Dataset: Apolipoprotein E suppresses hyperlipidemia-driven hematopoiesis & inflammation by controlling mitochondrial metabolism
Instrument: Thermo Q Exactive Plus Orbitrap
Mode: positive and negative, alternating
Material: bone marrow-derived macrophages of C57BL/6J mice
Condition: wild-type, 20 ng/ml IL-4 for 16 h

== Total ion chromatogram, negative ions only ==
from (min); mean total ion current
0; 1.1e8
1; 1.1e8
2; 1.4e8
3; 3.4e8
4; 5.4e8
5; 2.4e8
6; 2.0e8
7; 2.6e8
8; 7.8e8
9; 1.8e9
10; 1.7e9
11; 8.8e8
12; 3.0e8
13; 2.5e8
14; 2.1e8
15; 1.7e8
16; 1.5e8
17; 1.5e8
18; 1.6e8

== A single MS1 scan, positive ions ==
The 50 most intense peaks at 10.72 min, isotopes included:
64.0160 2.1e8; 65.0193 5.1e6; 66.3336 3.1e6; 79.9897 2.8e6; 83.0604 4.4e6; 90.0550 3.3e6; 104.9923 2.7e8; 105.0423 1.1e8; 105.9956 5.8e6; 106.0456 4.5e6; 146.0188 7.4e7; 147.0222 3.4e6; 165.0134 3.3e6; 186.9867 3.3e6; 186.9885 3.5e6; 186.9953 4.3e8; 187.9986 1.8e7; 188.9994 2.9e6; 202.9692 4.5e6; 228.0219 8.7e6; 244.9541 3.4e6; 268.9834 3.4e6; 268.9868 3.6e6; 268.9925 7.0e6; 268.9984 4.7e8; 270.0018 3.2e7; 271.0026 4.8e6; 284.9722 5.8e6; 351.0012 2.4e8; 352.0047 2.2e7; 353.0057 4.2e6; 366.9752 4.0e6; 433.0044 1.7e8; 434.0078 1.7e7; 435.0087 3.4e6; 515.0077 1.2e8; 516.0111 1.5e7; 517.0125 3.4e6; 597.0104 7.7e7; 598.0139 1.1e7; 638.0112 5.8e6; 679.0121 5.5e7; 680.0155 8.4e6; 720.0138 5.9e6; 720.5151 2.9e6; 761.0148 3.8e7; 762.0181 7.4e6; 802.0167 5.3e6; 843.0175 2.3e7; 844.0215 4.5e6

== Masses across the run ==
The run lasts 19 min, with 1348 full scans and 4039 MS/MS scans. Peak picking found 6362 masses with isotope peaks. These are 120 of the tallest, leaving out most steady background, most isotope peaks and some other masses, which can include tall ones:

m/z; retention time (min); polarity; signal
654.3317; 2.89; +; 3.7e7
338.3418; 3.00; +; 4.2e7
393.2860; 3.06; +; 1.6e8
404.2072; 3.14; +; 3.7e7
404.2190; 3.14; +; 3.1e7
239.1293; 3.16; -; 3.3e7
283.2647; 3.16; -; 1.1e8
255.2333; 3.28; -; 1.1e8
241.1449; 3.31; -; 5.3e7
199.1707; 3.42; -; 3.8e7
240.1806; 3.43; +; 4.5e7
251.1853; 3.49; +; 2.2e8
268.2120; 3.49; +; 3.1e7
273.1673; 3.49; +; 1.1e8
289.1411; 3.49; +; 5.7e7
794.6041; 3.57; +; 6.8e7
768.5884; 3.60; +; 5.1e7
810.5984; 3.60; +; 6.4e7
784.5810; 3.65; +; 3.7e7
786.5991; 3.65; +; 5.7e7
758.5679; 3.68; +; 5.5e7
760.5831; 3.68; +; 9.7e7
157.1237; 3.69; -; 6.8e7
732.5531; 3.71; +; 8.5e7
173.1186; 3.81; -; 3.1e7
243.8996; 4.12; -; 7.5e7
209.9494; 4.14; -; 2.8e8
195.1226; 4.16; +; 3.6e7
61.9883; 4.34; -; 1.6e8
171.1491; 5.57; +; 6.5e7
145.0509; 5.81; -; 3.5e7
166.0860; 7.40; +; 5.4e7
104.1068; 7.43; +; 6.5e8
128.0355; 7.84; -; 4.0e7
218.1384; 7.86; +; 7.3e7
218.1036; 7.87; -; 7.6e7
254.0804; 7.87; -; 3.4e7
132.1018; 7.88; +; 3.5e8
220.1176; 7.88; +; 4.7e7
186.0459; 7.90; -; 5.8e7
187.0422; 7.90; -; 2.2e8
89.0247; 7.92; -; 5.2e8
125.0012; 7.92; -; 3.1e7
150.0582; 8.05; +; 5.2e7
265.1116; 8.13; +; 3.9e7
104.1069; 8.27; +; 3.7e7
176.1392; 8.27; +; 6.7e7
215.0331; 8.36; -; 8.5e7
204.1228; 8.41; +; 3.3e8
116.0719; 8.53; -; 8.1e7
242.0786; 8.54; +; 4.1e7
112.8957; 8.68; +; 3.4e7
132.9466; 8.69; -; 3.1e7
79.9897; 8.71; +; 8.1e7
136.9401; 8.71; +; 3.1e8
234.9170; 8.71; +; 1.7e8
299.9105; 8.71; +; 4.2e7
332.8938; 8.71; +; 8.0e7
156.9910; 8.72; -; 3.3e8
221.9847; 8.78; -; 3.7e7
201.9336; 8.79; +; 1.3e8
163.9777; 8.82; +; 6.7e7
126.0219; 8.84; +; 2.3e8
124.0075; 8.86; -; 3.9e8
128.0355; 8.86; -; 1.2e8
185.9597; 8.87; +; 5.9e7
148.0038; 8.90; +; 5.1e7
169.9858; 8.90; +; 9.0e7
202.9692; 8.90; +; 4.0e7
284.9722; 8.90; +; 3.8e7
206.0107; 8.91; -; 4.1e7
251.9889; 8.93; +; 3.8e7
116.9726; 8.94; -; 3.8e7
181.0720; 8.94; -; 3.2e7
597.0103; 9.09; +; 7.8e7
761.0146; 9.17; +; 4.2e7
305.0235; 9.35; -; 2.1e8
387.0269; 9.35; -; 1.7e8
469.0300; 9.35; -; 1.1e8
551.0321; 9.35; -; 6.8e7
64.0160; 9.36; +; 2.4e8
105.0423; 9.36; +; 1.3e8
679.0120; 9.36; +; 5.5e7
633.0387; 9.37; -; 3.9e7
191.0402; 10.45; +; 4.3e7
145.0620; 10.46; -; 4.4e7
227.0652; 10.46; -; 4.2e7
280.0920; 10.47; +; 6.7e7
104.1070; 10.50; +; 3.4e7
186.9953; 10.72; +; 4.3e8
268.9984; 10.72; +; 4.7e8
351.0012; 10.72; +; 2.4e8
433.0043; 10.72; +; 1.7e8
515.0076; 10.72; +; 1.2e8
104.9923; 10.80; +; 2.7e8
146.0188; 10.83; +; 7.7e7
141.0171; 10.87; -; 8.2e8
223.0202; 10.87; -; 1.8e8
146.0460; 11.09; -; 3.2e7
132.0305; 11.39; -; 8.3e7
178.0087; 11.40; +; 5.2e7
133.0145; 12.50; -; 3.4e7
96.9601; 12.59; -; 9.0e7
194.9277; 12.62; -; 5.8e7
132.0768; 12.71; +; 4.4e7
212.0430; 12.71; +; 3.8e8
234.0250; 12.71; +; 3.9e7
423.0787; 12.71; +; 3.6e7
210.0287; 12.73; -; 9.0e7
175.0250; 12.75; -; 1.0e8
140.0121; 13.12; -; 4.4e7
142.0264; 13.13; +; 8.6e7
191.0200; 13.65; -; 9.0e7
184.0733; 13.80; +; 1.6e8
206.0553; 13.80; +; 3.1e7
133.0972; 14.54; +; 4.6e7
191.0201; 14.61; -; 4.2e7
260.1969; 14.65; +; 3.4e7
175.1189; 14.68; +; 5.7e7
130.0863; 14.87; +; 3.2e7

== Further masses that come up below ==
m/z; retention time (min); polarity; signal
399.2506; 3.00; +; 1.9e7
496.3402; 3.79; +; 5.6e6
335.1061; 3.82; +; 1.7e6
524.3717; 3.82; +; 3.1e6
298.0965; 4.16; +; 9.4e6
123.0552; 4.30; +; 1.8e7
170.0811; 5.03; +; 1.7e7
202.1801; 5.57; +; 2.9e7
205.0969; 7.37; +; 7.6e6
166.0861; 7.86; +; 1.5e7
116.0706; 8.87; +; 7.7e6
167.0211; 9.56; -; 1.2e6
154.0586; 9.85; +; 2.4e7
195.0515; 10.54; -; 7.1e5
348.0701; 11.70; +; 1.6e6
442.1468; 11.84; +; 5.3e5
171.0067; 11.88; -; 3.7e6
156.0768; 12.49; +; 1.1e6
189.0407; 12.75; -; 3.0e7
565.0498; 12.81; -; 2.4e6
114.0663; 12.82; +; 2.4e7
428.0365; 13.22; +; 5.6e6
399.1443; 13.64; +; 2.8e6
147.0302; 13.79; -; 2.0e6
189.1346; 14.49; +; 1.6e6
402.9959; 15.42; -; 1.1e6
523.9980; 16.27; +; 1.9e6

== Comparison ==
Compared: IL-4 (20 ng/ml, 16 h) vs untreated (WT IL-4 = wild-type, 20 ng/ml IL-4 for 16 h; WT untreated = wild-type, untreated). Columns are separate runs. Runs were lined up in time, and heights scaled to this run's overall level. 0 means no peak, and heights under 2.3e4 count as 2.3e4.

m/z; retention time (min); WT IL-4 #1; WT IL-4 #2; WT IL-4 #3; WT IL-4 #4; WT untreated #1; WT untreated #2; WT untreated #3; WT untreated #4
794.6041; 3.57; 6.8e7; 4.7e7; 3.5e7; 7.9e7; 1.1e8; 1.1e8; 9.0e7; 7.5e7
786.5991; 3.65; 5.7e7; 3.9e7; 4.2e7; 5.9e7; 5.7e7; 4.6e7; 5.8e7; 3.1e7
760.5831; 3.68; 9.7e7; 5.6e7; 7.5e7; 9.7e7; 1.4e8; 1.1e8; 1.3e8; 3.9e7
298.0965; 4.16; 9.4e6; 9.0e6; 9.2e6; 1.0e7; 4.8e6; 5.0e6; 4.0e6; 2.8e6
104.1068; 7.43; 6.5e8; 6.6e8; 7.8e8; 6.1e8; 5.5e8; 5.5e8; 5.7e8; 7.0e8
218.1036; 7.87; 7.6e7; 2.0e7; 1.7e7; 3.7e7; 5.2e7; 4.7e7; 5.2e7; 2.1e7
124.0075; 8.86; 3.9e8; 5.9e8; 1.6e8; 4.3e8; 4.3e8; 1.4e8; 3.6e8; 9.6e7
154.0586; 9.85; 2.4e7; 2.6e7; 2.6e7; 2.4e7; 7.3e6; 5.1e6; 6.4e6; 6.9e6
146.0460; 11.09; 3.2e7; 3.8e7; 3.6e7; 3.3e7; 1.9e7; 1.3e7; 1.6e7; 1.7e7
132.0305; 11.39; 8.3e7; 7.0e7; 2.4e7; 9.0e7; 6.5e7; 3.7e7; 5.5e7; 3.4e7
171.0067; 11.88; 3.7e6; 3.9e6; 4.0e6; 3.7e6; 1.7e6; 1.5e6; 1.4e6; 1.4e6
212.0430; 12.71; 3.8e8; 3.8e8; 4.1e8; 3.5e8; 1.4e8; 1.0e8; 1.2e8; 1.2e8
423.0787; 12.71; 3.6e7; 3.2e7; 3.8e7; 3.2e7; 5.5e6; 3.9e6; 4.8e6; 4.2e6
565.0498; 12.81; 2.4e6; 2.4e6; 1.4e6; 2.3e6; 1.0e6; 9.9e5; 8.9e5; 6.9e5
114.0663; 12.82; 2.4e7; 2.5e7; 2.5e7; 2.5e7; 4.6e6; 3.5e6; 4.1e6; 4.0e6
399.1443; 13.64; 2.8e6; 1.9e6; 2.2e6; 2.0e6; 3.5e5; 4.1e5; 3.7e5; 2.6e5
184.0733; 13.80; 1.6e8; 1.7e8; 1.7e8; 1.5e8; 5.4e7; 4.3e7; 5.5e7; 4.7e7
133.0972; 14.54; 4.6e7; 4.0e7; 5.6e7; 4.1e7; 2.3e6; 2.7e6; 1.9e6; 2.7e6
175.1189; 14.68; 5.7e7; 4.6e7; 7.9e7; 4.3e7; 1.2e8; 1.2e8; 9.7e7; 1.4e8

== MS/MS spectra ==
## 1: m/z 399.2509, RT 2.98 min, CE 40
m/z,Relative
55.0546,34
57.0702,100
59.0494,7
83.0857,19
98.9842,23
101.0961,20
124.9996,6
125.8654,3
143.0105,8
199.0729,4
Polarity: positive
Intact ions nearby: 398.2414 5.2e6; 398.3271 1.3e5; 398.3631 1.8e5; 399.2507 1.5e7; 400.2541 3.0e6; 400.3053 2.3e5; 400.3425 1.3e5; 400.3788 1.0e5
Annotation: Neutral formula C18H39O7P ([M+H]+); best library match Tri(butoxyethyl)phosphate, SMILES CCCCOCCOP(=O)(OCCOCCCC)OCCOCCCC.
Annotated peaks:
- 199.0729: C6H16O5P+
- 143.0105: C2H8O5P+
- 124.9996: C2H6O4P+
- 101.0961: C6H13O+ from *CCOCCCC
- 98.9842: H4O4P+
- 83.0857: C6H11+
- 59.0494: C3H7O+
- 57.0702: C4H9+ from *CCCC
- 55.0546: C4H7+

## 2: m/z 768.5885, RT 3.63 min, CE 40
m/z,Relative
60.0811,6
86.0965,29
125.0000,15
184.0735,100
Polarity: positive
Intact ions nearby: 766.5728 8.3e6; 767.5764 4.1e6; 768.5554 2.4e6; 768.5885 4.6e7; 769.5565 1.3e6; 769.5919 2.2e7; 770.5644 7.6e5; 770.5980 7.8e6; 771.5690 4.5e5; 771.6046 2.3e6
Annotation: Lipid: PC O-36:4 (C44H82NO7P, [M+H]+). Only the total of carbons and double bonds is known.
Annotated peaks:
- 184.0735: C5H15NO4P+
- 125.0000: C2H6O4P+
- 86.0965: C5H12N+
- 60.0811: C3H10N+

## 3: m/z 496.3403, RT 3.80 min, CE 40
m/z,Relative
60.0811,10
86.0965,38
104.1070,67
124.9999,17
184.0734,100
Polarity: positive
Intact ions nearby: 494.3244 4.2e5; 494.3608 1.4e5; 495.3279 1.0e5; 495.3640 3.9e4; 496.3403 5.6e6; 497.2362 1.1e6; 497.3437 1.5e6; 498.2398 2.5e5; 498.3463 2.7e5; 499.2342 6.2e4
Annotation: LPC 16:0, C24H50NO7P, [M+H]+; lysophosphatidylcholine by its class-specific fragments. Branching and the place of the chain on the backbone are not determined.
Annotated peaks:
- 184.0734: C5H15NO4P+
- 124.9999: C2H6O4P+
- 104.1070: C5H14NO+
- 86.0965: C5H12N+
- 60.0811: C3H10N+

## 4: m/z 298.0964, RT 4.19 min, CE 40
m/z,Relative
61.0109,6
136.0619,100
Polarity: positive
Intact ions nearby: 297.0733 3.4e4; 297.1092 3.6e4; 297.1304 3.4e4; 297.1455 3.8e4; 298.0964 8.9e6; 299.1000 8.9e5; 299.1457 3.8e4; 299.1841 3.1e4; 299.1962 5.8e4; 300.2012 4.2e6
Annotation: Level 2: 5'-methylthioadenosine | C11H15N5O3S | [M+H]+ | CSCC1OC(n2cnc3c(N)ncnc32)C(O)C1O.
Annotated peaks:
- 136.0619: C5H6N5+ protonated adenine
- 61.0109: C2H5S+

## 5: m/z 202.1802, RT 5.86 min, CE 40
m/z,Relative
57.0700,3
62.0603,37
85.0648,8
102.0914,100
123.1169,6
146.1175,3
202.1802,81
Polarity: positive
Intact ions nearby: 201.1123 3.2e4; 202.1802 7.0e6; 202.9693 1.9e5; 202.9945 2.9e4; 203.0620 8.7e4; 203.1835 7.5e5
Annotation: C11H23NO2, seen as [M+H]+. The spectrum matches 4-Hydroxy-1-(2-hydroxyethyl)-2,2,6,6-tetramethylpiperidine, CC1(C)CC(O)CC(C)(C)N1CCO (MSI level 2).
Annotated peaks:
- 202.1802: precursor
- 146.1175: C7H16NO2+ loss of C4H8
- 123.1169: C9H15+
- 102.0914: C5H12NO+
- 85.0648: C5H9O+
- 62.0603: C2H8NO+

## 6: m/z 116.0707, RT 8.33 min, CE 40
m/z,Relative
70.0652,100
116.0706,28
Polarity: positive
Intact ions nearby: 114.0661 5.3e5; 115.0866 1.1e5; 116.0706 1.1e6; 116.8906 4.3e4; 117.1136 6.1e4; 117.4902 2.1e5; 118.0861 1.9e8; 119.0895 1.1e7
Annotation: [M+H]+ of C5H9NO2: Proline, O=C(O)C1CCCN1. Confidence 0.90. Class: Carboxylic acids and derivatives. A better scan would help confirm this.
Annotated peaks:
- 116.0706: precursor
- 70.0652: C4H8N+ pyrrolinium (proline/pyrrolidine immonium)
Candidates for C5H9NO2 [M+H]+, with the chance of each:
- Proline, O=C(O)C1CCCN1 (0.90)
- other (0.10)

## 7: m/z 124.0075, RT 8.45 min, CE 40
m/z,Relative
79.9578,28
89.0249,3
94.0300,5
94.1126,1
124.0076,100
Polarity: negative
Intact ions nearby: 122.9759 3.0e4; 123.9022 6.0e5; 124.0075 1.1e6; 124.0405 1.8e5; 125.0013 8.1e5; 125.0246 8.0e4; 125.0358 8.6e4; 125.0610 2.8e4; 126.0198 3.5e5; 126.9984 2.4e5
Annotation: [M-H]- of C2H7NO3S: Taurine, NCCS(=O)(=O)O. Confidence 0.97.
Candidates for C2H7NO3S [M-H]-, with the chance of each:
- Taurine, NCCS(=O)(=O)O (0.97)
- other (0.03)

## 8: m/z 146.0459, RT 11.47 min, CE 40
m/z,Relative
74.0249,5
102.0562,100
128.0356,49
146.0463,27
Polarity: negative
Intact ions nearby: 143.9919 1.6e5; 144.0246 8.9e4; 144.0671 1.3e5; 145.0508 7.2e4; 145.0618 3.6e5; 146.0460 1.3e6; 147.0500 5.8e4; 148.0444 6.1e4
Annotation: [M-H]- of C5H9NO4: glutamic acid, NC(CCC(=O)O)C(=O)O. Confidence 0.96.
Annotated peaks:
- 146.0463: precursor
- 128.0356: C5H6NO3- loss of H2O
- 102.0562: C4H8NO2- loss of CO2
- 74.0249: C2H4NO2- glycinate
Candidates for C5H9NO4 [M-H]-, with the chance of each:
- glutamic acid, NC(CCC(=O)O)C(=O)O (0.96)
- other (0.04)

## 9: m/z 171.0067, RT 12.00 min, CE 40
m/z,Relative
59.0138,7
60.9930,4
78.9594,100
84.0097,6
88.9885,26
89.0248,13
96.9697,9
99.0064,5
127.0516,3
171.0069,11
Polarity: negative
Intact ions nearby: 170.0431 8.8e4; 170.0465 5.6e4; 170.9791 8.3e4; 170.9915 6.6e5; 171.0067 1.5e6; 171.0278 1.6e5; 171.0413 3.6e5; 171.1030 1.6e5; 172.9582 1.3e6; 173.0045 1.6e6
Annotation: Likely formula C3H9O6P ([M-H]-, ion C3H8O6P-). Confidence 0.80.
Annotated peaks:
- 171.0069: precursor
- 96.9697: H2O4P- loss of C3H6O2
- 89.0248: C3H5O3- loss of H3O3P
- 78.9594: O3P- loss of C3H8O3
- 59.0138: C2H3O2-

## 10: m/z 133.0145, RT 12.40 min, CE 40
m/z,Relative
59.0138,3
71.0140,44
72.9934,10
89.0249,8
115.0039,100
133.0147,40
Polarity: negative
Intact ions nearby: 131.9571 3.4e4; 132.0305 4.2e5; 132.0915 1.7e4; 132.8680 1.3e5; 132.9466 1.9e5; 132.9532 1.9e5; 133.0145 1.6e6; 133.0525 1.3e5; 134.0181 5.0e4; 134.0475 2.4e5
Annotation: Level 2: Malic acid | C4H6O5 | [M-H]- | O=C(O)CC(O)C(=O)O.
Annotated peaks:
- 133.0147: precursor
- 115.0039: C4H3O4- loss of H2O
- 89.0249: C3H5O3- loss of CO2
- 72.9934: C2HO3- loss of C2H4O2
- 71.0140: C3H3O2- loss of CH2O3

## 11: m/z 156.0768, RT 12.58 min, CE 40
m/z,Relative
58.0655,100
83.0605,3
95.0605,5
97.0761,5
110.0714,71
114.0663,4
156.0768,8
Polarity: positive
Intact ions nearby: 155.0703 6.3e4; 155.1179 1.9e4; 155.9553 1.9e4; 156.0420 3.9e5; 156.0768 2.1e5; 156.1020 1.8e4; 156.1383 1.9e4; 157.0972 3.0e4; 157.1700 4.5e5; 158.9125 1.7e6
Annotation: [M+H]+ of C6H9N3O2, probably histidine, NC(Cc1c[nH]cn1)C(=O)O. Confidence 0.87. The spectrum may be mixed.
Annotated peaks:
- 156.0768: precursor
- 114.0663: C4H8N3O+ loss of C2H2O
- 110.0714: C5H8N3+ histidine immonium
- 97.0761: C5H9N2+ loss of CHNO2
- 95.0605: C5H7N2+ loss of CH3NO2
- 58.0655: C3H8N+ loss of C3H2N2O2
Candidates for C6H9N3O2 [M+H]+, with the chance of each:
- histidine, NC(Cc1c[nH]cn1)C(=O)O (0.87)
- other (0.13)

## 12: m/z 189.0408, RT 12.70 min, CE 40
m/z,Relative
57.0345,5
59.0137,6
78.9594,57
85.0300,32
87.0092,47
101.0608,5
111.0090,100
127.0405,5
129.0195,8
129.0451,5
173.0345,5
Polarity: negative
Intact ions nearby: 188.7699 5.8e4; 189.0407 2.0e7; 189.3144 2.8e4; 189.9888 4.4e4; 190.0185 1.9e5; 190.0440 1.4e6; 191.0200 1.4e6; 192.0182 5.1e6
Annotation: [M-H]- of C7H10O6, probably 2-hydroxy-2-(2-hydroxyprop-2-enyl)butanedioic acid, C=C(O)CC(O)(CC(=O)O)C(=O)O. Confidence 0.71.
Annotated peaks:
- 129.0195: C5H5O4- from *C(O)(CC(=C)O)C(=O)O
- 127.0405: C6H7O3- loss of CH2O3
- 111.0090: C5H3O3- loss of C2H6O3
- 101.0608: C5H9O2- loss of C2O4
- 87.0092: C3H3O3-
- 85.0300: C4H5O2-
- 59.0137: C2H3O2- acetate or sugar cross-ring ion
- 57.0345: C3H5O-
Candidates for C7H10O6 [M-H]-, with the chance of each:
- 2-hydroxy-2-(2-hydroxyprop-2-enyl)butanedioic acid, C=C(O)CC(O)(CC(=O)O)C(=O)O (0.71)
- other (0.29)

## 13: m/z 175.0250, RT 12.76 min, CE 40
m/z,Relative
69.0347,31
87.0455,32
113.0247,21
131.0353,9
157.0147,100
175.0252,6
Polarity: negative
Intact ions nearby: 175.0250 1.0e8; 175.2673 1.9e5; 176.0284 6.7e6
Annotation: Neutral formula C6H8O6 ([M-H]-); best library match Tricarballylic acid, SMILES O=C(O)CC(CC(=O)O)C(=O)O.
Annotated peaks:
- 175.0252: precursor
- 157.0147: C6H5O5- loss of H2O
- 131.0353: C5H7O4- loss of CO2
- 113.0247: C5H5O3- loss of CH2O3
- 87.0455: C4H7O2- loss of C2O4
- 69.0347: C4H5O-

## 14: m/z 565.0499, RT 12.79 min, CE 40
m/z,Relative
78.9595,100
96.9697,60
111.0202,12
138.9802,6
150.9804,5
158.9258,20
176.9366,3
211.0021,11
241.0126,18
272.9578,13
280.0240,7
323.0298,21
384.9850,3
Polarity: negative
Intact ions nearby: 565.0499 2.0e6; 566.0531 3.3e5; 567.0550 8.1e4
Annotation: Neutral formula C15H24N2O17P2 ([M-H]-); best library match Uridine diphosphate glucose, SMILES O=c1nc(O)ccn1C1OC(COP(=O)(O)OP(=O)(O)OC2OC(CO)C(O)C(O)C2O)C(O)C1O. No standard was run, so an isomer is possible.
Annotated peaks:
- 384.9850: C9H11N2O11P2-
- 241.0126: C6H10O8P-
- 211.0021: C5H8O7P-
- 150.9804: C3H4O5P-
- 138.9802: C2H4O5P-
- 111.0202: C4H3N2O2-
- 96.9697: H2O4P-
- 78.9595: O3P-

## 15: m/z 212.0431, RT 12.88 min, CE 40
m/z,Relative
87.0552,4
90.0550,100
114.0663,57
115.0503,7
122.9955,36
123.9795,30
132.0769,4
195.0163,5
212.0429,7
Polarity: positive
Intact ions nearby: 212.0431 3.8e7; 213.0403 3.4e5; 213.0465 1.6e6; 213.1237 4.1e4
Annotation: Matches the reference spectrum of Phosphocreatine. Formula C4H10N3O5P, ion [M+H]+, structure CN(CC(=O)O)C(=N)NP(=O)(O)O. No standard was run, so an isomer is possible.
Annotated peaks:
- 212.0429: precursor
- 195.0163: C4H8N2O5P+ loss of NH3
- 132.0769: C4H10N3O2+ from *NC(=N)N(C)CC(=O)O
- 123.9795: CH3NO4P+ loss of C3H8N2O
- 115.0503: C4H7N2O2+ from *C(=N)N(C)CC(=O)O
- 114.0663: C4H8N3O+ loss of H3PO4
- 90.0550: C3H8NO2+
- 87.0552: C3H7N2O+

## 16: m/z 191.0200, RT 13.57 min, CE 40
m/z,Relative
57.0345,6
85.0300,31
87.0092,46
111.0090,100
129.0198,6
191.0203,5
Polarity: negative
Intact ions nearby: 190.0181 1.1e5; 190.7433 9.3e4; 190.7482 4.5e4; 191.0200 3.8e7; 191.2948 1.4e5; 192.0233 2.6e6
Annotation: Citric acid, C6H8O7, [M-H]-, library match (level 2). SMILES O=C(O)CC(O)(CC(=O)O)C(=O)O No standard was run, so an isomer is possible.
Annotated peaks:
- 191.0203: precursor
- 129.0198: C5H5O4- loss of CH2O3
- 111.0090: C5H3O3- loss of CH4O4
- 87.0092: C3H3O3-
- 85.0300: C4H5O2-
- 57.0345: C3H5O-

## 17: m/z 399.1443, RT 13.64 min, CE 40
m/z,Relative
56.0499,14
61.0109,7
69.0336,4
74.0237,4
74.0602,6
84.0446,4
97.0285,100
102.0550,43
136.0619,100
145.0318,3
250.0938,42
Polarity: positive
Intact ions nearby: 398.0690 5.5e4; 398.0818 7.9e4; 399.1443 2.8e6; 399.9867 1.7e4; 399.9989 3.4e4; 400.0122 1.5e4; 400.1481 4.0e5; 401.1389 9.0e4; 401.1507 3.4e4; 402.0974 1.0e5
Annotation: [M+H]+ of S-adenosyl-L-methionine (C15H22N6O5S); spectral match. C[S+](CCC(N)C(=O)[O-])CC1OC(n2cnc3c(N)ncnc32)C(O)C1O.
Annotated peaks:
- 250.0938: C10H12N5O3+ from *CC1OC(n2cnc3c(N)ncnc32)C(O)C1O
- 145.0318: C6H9O2S+
- 136.0619: C5H6N5+ protonated adenine
- 102.0550: C4H8NO2+
- 97.0285: C5H5O2+
- 84.0446: C4H6NO+
- 74.0602: C3H8NO+
- 74.0237: C2H4NO2+
- 69.0336: C4H5O+
- 61.0109: C2H5S+
- 56.0499: C3H6N+

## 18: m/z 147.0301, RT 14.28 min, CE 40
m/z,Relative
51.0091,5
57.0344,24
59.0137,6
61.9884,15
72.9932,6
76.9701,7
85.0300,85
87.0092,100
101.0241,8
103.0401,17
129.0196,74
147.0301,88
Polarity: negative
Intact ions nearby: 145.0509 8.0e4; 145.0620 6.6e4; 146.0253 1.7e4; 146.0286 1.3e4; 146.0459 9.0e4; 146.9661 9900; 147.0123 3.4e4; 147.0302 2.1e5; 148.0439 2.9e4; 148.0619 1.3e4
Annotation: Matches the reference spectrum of Citramalic acid. Formula C5H8O5, ion [M-H]-, structure CC(O)(CC(=O)O)C(=O)O. Regioisomers cannot be ruled out by MS2.
Annotated peaks:
- 147.0301: precursor
- 129.0196: C5H5O4- loss of H2O
- 103.0401: C4H7O3- loss of CO2
- 101.0241: C4H5O3- loss of CH2O2
- 87.0092: C3H3O3- loss of C2H4O2
- 85.0300: C4H5O2- loss of CH2O3
- 59.0137: C2H3O2- acetate or sugar cross-ring ion
- 57.0344: C3H5O- loss of C2H2O4

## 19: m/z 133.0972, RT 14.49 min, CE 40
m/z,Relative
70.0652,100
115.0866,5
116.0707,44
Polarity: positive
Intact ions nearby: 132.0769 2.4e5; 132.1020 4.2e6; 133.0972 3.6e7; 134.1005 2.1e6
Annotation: [M+H]+ of C5H12N2O2, probably Ornithine, NCCCC(N)C(=O)O. Confidence 0.83. Class: Carboxylic acids and derivatives.
Annotated peaks:
- 116.0707: C5H10NO2+ loss of NH3
- 115.0866: C5H11N2O+ loss of H2O
- 70.0652: C4H8N+ loss of CH5NO2
Candidates for C5H12N2O2 [M+H]+, with the chance of each:
- Ornithine, NCCCC(N)C(=O)O (0.83)
- other (0.17)

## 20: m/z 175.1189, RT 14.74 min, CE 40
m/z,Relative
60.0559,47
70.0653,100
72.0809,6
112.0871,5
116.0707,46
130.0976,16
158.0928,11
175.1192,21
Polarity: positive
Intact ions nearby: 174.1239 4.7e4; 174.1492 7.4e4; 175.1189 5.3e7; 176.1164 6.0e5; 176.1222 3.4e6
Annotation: Arginine, C6H14N4O2, [M+H]+, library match (level 2). SMILES N=C(N)NCCCC(N)C(=O)O.
Annotated peaks:
- 175.1192: precursor
- 158.0928: C6H12N3O2+ loss of NH3
- 130.0976: C5H12N3O+ loss of CH3NO
- 116.0707: C5H10NO2+ from *CCCC(N)C(=O)O
- 112.0871: C5H10N3+ loss of CH5NO2
- 72.0809: C4H10N+
- 70.0653: C4H8N+

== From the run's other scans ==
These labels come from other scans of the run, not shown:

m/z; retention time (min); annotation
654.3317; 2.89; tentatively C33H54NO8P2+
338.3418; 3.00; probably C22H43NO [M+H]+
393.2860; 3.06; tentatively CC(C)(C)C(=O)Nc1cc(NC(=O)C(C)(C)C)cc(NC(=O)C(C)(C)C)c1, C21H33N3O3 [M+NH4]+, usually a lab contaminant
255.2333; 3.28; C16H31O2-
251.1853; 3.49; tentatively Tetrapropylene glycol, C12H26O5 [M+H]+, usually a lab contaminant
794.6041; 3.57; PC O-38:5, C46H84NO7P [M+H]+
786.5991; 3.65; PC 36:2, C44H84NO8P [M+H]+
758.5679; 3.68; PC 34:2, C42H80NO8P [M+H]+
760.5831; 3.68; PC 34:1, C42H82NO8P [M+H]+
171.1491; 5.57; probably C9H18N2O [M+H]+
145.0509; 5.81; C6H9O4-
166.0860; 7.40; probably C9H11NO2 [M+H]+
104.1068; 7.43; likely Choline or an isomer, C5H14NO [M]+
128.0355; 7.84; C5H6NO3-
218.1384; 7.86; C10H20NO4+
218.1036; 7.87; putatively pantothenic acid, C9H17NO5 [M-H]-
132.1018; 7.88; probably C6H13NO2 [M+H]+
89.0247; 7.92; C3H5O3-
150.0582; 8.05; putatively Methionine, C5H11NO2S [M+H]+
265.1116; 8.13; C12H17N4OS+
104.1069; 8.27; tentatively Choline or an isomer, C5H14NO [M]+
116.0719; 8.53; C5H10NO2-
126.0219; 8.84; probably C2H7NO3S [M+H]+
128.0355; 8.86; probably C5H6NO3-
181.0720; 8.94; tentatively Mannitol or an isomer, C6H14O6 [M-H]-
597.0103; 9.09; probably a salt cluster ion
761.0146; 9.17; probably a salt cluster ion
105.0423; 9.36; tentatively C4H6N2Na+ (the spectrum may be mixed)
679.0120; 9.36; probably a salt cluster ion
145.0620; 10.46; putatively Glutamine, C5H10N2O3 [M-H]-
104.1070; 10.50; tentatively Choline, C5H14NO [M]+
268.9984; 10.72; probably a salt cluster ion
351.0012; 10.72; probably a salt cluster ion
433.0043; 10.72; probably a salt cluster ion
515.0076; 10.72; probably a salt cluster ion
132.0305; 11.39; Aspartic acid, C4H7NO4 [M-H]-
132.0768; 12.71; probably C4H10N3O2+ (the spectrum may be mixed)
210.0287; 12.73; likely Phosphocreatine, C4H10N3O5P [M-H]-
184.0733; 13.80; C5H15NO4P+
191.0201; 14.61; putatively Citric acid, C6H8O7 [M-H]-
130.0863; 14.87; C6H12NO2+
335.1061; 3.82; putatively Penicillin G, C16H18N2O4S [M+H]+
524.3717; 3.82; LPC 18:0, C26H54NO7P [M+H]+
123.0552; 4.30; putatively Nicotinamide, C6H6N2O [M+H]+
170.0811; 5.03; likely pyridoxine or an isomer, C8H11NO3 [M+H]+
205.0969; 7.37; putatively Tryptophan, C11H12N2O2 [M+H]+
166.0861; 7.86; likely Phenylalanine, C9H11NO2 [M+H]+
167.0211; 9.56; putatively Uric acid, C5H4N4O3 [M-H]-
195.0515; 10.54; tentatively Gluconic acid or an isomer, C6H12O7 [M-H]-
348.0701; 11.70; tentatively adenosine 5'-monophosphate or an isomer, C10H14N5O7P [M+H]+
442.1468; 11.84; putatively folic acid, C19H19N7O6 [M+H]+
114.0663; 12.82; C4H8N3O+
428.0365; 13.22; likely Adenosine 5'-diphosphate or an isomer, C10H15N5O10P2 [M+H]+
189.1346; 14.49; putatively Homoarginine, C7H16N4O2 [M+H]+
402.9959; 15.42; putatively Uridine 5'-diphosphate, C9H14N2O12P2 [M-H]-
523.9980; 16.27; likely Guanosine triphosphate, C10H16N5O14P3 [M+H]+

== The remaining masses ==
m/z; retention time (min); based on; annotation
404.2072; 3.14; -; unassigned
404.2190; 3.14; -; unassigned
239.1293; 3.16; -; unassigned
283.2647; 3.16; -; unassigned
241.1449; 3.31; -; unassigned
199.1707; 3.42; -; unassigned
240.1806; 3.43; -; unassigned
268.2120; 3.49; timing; probably [M+NH4]+ of the molecule that gives 251.1853 (tentatively Tetrapropylene glycol), usually a lab contaminant
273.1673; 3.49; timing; probably [M+Na]+ of the molecule that gives 251.1853 (tentatively Tetrapropylene glycol), usually a lab contaminant
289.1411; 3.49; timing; probably [M+K]+ of the molecule that gives 251.1853 (tentatively Tetrapropylene glycol), usually a lab contaminant
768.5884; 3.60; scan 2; PC O-36:4, C44H82NO7P [M+H]+
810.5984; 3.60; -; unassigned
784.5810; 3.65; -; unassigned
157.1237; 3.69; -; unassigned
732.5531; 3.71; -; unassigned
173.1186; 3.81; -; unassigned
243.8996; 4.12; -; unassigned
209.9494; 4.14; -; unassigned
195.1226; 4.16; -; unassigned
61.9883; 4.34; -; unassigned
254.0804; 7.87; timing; probably [M+Cl]- of the molecule that gives 218.1036 (putatively pantothenic acid)
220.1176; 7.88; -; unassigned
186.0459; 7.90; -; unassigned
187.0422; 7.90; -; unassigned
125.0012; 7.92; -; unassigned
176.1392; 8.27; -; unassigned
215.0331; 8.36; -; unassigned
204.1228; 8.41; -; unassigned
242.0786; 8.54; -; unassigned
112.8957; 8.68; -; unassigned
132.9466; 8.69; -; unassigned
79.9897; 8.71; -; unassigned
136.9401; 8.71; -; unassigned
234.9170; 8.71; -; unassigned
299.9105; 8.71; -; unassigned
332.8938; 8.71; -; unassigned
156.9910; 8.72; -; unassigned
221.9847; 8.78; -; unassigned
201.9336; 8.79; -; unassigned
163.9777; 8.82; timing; probably [M+K]+ of the molecule that gives 126.0219 (C2H7NO3S)
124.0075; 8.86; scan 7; Taurine, C2H7NO3S [M-H]-
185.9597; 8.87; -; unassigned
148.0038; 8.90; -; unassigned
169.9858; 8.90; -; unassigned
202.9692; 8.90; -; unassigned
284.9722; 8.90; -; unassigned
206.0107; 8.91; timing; probably [M-H+CH3COONa]- of the molecule that gives 124.0075 (Taurine)
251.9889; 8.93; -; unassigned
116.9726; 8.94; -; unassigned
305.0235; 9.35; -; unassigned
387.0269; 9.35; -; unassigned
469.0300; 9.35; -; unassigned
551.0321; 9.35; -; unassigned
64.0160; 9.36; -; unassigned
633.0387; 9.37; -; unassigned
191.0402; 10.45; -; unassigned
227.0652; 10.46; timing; probably [M-H+CH3COONa]- of the molecule that gives 145.0620 (putatively Glutamine)
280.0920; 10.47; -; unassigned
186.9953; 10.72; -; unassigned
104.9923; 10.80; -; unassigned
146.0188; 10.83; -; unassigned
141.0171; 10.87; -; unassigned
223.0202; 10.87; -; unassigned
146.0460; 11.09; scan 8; glutamic acid, C5H9NO4 [M-H]-
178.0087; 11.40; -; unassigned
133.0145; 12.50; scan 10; putatively Malic acid, C4H6O5 [M-H]-
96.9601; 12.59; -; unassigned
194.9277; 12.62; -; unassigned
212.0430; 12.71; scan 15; putatively Phosphocreatine, C4H10N3O5P [M+H]+
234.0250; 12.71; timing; probably [M+Na]+ of the molecule that gives 212.0430 (putatively Phosphocreatine)
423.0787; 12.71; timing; probably [2M+H]+ of the molecule that gives 212.0430 (putatively Phosphocreatine)
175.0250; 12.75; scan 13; putatively Tricarballylic acid, C6H8O6 [M-H]-
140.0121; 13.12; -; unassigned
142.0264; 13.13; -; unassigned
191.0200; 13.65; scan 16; putatively Citric acid, C6H8O7 [M-H]-
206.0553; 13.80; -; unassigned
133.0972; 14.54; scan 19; likely Ornithine, C5H12N2O2 [M+H]+
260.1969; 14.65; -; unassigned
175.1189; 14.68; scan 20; putatively Arginine, C6H14N4O2 [M+H]+
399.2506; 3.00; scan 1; putatively Tri(butoxyethyl)phosphate, C18H39O7P [M+H]+, usually a lab contaminant
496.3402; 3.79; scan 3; LPC 16:0, C24H50NO7P [M+H]+
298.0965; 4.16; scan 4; putatively 5'-methylthioadenosine, C11H15N5O3S [M+H]+
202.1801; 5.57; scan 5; putatively 4-Hydroxy-1-(2-hydroxyethyl)-2,2,6,6-tetramethylpiperidine, C11H23NO2 [M+H]+, usually a lab contaminant
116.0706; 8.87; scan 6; likely Proline, C5H9NO2 [M+H]+
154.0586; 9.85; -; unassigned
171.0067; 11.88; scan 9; probably C3H9O6P [M-H]-
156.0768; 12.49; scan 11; likely histidine, C6H9N3O2 [M+H]+ (the spectrum may be mixed)
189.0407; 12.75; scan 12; likely 2-hydroxy-2-(2-hydroxyprop-2-enyl)butanedioic acid, C7H10O6 [M-H]-
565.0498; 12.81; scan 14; putatively Uridine diphosphate glucose or an isomer, C15H24N2O17P2 [M-H]-
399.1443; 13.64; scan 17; putatively S-adenosyl-L-methionine, C15H22N6O5S [M+H]+
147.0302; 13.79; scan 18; putatively Citramalic acid, C5H8O5 [M-H]-

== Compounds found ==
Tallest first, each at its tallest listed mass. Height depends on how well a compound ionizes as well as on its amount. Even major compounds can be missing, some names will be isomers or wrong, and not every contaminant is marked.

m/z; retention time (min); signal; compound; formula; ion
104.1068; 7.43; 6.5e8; likely Choline or an isomer; C5H14NO; [M]+
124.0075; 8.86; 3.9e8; Taurine; C2H7NO3S; [M-H]-
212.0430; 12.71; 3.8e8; putatively Phosphocreatine; C4H10N3O5P; [M+H]+
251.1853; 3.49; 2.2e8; tentatively Tetrapropylene glycol, usually a lab contaminant; C12H26O5; [M+H]+
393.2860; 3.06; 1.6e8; tentatively CC(C)(C)C(=O)Nc1cc(NC(=O)C(C)(C)C)cc(NC(=O)C(C)(C)C)c1, usually a lab contaminant; C21H33N3O3; [M+NH4]+
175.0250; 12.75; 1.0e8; putatively Tricarballylic acid; C6H8O6; [M-H]-
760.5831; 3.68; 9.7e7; PC 34:1; C42H82NO8P; [M+H]+
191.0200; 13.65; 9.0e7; putatively Citric acid; C6H8O7; [M-H]-
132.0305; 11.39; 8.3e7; Aspartic acid; C4H7NO4; [M-H]-
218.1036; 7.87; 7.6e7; putatively pantothenic acid; C9H17NO5; [M-H]-
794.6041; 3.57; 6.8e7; PC O-38:5; C46H84NO7P; [M+H]+
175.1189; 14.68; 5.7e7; putatively Arginine; C6H14N4O2; [M+H]+
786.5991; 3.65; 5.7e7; PC 36:2; C44H84NO8P; [M+H]+
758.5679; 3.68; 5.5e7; PC 34:2; C42H80NO8P; [M+H]+
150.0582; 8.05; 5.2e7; putatively Methionine; C5H11NO2S; [M+H]+
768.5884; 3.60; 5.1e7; PC O-36:4; C44H82NO7P; [M+H]+
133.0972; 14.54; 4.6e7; likely Ornithine; C5H12N2O2; [M+H]+
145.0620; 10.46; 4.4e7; putatively Glutamine; C5H10N2O3; [M-H]-
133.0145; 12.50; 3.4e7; putatively Malic acid; C4H6O5; [M-H]-
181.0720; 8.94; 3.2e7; tentatively Mannitol or an isomer; C6H14O6; [M-H]-
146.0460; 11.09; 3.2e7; glutamic acid; C5H9NO4; [M-H]-
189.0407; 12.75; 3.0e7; likely 2-hydroxy-2-(2-hydroxyprop-2-enyl)butanedioic acid; C7H10O6; [M-H]-
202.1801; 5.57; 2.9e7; putatively 4-Hydroxy-1-(2-hydroxyethyl)-2,2,6,6-tetramethylpiperidine, usually a lab contaminant; C11H23NO2; [M+H]+
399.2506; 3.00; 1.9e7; putatively Tri(butoxyethyl)phosphate, usually a lab contaminant; C18H39O7P; [M+H]+
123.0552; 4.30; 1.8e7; putatively Nicotinamide; C6H6N2O; [M+H]+
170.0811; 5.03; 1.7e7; likely pyridoxine or an isomer; C8H11NO3; [M+H]+
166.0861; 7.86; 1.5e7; likely Phenylalanine; C9H11NO2; [M+H]+
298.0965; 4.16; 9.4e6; putatively 5'-methylthioadenosine; C11H15N5O3S; [M+H]+
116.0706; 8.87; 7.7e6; likely Proline; C5H9NO2; [M+H]+
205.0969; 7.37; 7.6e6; putatively Tryptophan; C11H12N2O2; [M+H]+
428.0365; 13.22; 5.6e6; likely Adenosine 5'-diphosphate or an isomer; C10H15N5O10P2; [M+H]+
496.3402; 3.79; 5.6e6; LPC 16:0; C24H50NO7P; [M+H]+
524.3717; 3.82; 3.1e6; LPC 18:0; C26H54NO7P; [M+H]+
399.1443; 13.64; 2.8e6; putatively S-adenosyl-L-methionine; C15H22N6O5S; [M+H]+
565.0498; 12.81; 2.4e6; putatively Uridine diphosphate glucose or an isomer; C15H24N2O17P2; [M-H]-
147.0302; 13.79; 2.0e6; putatively Citramalic acid; C5H8O5; [M-H]-
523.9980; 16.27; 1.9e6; likely Guanosine triphosphate; C10H16N5O14P3; [M+H]+
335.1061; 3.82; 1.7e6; putatively Penicillin G; C16H18N2O4S; [M+H]+
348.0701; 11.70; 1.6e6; tentatively adenosine 5'-monophosphate or an isomer; C10H14N5O7P; [M+H]+
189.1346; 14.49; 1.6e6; putatively Homoarginine; C7H16N4O2; [M+H]+
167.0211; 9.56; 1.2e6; putatively Uric acid; C5H4N4O3; [M-H]-
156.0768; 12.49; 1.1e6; likely histidine (the spectrum may be mixed); C6H9N3O2; [M+H]+
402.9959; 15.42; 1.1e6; putatively Uridine 5'-diphosphate; C9H14N2O12P2; [M-H]-
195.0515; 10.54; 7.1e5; tentatively Gluconic acid or an isomer; C6H12O7; [M-H]-
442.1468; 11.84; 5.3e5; putatively folic acid; C19H19N7O6; [M+H]+

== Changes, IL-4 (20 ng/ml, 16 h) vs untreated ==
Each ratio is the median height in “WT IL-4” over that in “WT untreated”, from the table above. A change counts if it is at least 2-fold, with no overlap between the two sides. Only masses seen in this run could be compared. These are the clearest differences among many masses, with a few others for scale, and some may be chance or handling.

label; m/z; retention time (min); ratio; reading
likely Ornithine, C5H12N2O2 [M+H]+; 133.0972; 14.54; 17; more in WT IL-4
probably [2M+H]+ of the molecule that gives 212.0430 (putatively Phosphocreatine); 423.0787; 12.71; 7.6; more in WT IL-4
C4H8N3O+; 114.0663; 12.82; 6.2; more in WT IL-4
putatively S-adenosyl-L-methionine, C15H22N6O5S [M+H]+; 399.1443; 13.64; 5.8; more in WT IL-4
unassigned; 154.0586; 9.85; 3.8; more in WT IL-4
C5H15NO4P+; 184.0733; 13.80; 3.3; more in WT IL-4
putatively Phosphocreatine, C4H10N3O5P [M+H]+; 212.0430; 12.71; 3.2; more in WT IL-4
probably C3H9O6P [M-H]-; 171.0067; 11.88; 2.6; more in WT IL-4
putatively Uridine diphosphate glucose or an isomer, C15H24N2O17P2 [M-H]-; 565.0498; 12.81; 2.5; more in WT IL-4
putatively 5'-methylthioadenosine, C11H15N5O3S [M+H]+; 298.0965; 4.16; 2.1; more in WT IL-4
glutamic acid, C5H9NO4 [M-H]-; 146.0460; 11.09; 2.1; more in WT IL-4
Aspartic acid, C4H7NO4 [M-H]-; 132.0305; 11.39; 1.7; not clearly different
Taurine, C2H7NO3S [M-H]-; 124.0075; 8.86; 1.6; not clearly different
likely Choline or an isomer, C5H14NO [M]+; 104.1068; 7.43; 1.2; not clearly different
PC 36:2, C44H84NO8P [M+H]+; 786.5991; 3.65; 0.96; not clearly different
PC 34:1, C42H82NO8P [M+H]+; 760.5831; 3.68; 0.72; not clearly different
putatively pantothenic acid, C9H17NO5 [M-H]-; 218.1036; 7.87; 0.58; not clearly different
PC O-38:5, C46H84NO7P [M+H]+; 794.6041; 3.57; 0.57; not clearly different
putatively Arginine, C6H14N4O2 [M+H]+; 175.1189; 14.68; 0.43; less in WT IL-4

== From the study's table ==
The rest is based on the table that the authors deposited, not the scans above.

Title: IL-4 stimulation versus no treatment: polar metabolites in wild-type mouse bone marrow-derived macrophages

Wild-type mouse bone marrow-derived macrophages were treated with IL-4 (20 ng/ml) for 16 hours and compared with untreated cells. IL-4 signals through STAT6 to produce alternatively activated (M2-like) macrophages. These cells induce arginase-1, which converts arginine to ornithine and urea, and they shift toward oxidative and anabolic metabolism.

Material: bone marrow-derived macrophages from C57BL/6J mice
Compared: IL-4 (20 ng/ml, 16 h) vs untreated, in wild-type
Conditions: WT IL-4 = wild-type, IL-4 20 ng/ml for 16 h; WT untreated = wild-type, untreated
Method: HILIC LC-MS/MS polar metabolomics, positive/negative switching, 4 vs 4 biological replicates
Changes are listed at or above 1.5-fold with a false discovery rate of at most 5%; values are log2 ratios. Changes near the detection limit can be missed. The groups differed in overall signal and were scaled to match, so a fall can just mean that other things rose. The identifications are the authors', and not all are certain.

Of 184 compounds compared, 36 were higher and 24 lower in “WT IL-4” than in “WT untreated”.

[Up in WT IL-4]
{"compound": "N-Carbamoylaspartic acid", "log2 fold change": "+4.5", "replicates agreeing": "4/4"}
{"compound": "Ornithine", "log2 fold change": "+3.4", "replicates agreeing": "4/4"}
{"compound": "dCDP", "log2 fold change": "+3.0", "replicates agreeing": "4/4"}
{"compound": "Creatine", "log2 fold change": "+1.8", "replicates agreeing": "4/4"}
{"compound": "S-Adenosylmethionine", "log2 fold change": "+1.8", "replicates agreeing": "4/4"}
{"compound": "Glyceraldehyde 3-phosphate or Dihydroxyacetone phosphate", "log2 fold change": "+1.7", "replicates agreeing": "4/4"}
{"compound": "NADPH", "log2 fold change": "+1.5", "replicates agreeing": "4/4"}
{"compound": "Phosphocreatine", "log2 fold change": "+1.4", "replicates agreeing": "4/4"}
{"compound": "dCTP", "log2 fold change": "+1.4", "replicates agreeing": "4/4"}
{"compound": "GABA", "log2 fold change": "+1.3", "replicates agreeing": "4/4"}
{"compound": "Phosphoenolpyruvic acid", "log2 fold change": "+1.3", "replicates agreeing": "4/4"}
{"compound": "Pentose phosphate", "log2 fold change": "+1.3", "replicates agreeing": "4/4"}
{"compound": "Sedoheptulose 7-phosphate", "log2 fold change": "+1.2", "replicates agreeing": "4/4"}
{"compound": "Phosphocholine", "log2 fold change": "+1.1", "replicates agreeing": "4/4"}
{"compound": "Dimethylglycine", "log2 fold change": "+1.1", "replicates agreeing": "4/4"}
{"compound": "Cystathionine", "log2 fold change": "+1.1", "replicates agreeing": "4/4"}
{"compound": "2-Phosphoglyceric acid or 3-Phosphoglyceric acid", "log2 fold change": "+1.0", "replicates agreeing": "4/4"}
{"compound": "Citric acid or Isocitric acid", "log2 fold change": "+1.0", "replicates agreeing": "4/4"}
{"compound": "dCMP", "log2 fold change": "+0.9", "replicates agreeing": "4/4"}
{"compound": "6-Phosphogluconic acid", "log2 fold change": "+0.9", "replicates agreeing": "4/4"}
{"compound": "5'-Methylthioadenosine", "log2 fold change": "+0.9", "replicates agreeing": "4/4"}
{"compound": "Glycerol 2-phosphate or Glycerol 3-phosphate", "log2 fold change": "+0.8", "replicates agreeing": "4/4"}
{"compound": "Fructose 1,6-bisphosphate or Fructose 2,6-bisphosphate", "log2 fold change": "+0.8", "replicates agreeing": "4/4"}
{"compound": "UDP", "log2 fold change": "+0.7", "replicates agreeing": "4/4"}
{"compound": "UTP", "log2 fold change": "+0.7", "replicates agreeing": "4/4"}
{"compound": "Fructose 6-phosphate or Glucose 1-phosphate or Glucose 6-phosphate", "log2 fold change": "+0.7", "replicates agreeing": "4/4"}
{"compound": "Phosphoserine", "log2 fold change": "+0.7", "replicates agreeing": "4/4"}
{"compound": "Galactonic acid or Gluconic acid", "log2 fold change": "+0.7", "replicates agreeing": "4/4"}
{"compound": "UMP", "log2 fold change": "+0.6", "replicates agreeing": "4/4"}
{"compound": "Glutamic acid", "log2 fold change": "+0.6", "replicates agreeing": "4/4"}

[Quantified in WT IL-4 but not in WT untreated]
{"compound": "Guanidoacetic acid", "replicates detected": "4/4"}
{"compound": "AICAR", "replicates detected": "4/4"}
{"compound": "Hydroxyproline or 5-Aminolevulinic acid or N-Acetyl-beta-alanine", "replicates detected": "4/4"}
{"compound": "dTTP", "replicates detected": "4/4"}
{"compound": "SAICAR", "replicates detected": "4/4"}
{"compound": "dATP", "replicates detected": "4/4"}

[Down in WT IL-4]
{"metabolite": "Cystine", "log2 fold change": -4.0, "replicates agreeing": "4/4"}
{"metabolite": "Uridine", "log2 fold change": -3.3, "replicates agreeing": "4/4"}
{"metabolite": "Galactosamine or Glucosamine", "log2 fold change": -2.6, "replicates agreeing": "4/4"}
{"metabolite": "Hypoxanthine", "log2 fold change": -2.6, "replicates agreeing": "4/4"}
{"metabolite": "Agmatine", "log2 fold change": -2.6, "replicates agreeing": "4/4"}
{"metabolite": "Cytidine", "log2 fold change": -2.4, "replicates agreeing": "4/4"}
{"metabolite": "Orotic acid", "log2 fold change": -2.3, "replicates agreeing": "4/4"}
{"metabolite": "N-Acetylhexosamine", "log2 fold change": -2.3, "replicates agreeing": "4/4"}
{"metabolite": "Guanosine", "log2 fold change": -2.2, "replicates agreeing": "4/4"}
{"metabolite": "Isobutyric acid", "log2 fold change": -2.0, "replicates agreeing": "2/2"}
{"metabolite": "Guanine", "log2 fold change": -1.9, "replicates agreeing": "4/4"}
{"metabolite": "Guanidine", "log2 fold change": -1.8, "replicates agreeing": "3/3"}
{"metabolite": "Thymidine", "log2 fold change": -1.8, "replicates agreeing": "4/4"}
{"metabolite": "Adenylosuccinic acid", "log2 fold change": -1.7, "replicates agreeing": "4/4"}
{"metabolite": "Spermidine", "log2 fold change": -1.7, "replicates agreeing": "4/4"}
{"metabolite": "Arginine", "log2 fold change": -1.6, "replicates agreeing": "4/4"}
{"metabolite": "Xanthine", "log2 fold change": -1.5, "replicates agreeing": "4/4"}
{"metabolite": "CDP-choline", "log2 fold change": -1.4, "replicates agreeing": "4/4"}
{"metabolite": "N-Acetylaspartic acid", "log2 fold change": -1.2, "replicates agreeing": "4/4"}
{"metabolite": "Citraconic acid", "log2 fold change": -1.2, "replicates agreeing": "4/4"}
{"metabolite": "Gulonolactone", "log2 fold change": -1.1, "replicates agreeing": "4/4"}
{"metabolite": "Cytosine", "log2 fold change": -1.1, "replicates agreeing": "4/4"}
{"metabolite": "Butyric acid", "log2 fold change": -1.0, "replicates agreeing": "4/4"}
{"metabolite": "Galactose or Glucose", "log2 fold change": -1.0, "replicates agreeing": "4/4"}

Ornithine rises about tenfold while arginine falls, the metabolic signature of arginase-1 induction. Some intermediates of pyrimidine and purine synthesis rise, such as N-carbamoylaspartate, SAICAR and AICAR, as do deoxynucleotides, glycolytic and pentose phosphate intermediates, and NADPH. Free nucleosides and bases such as uridine, cytidine, guanosine and hypoxanthine fall.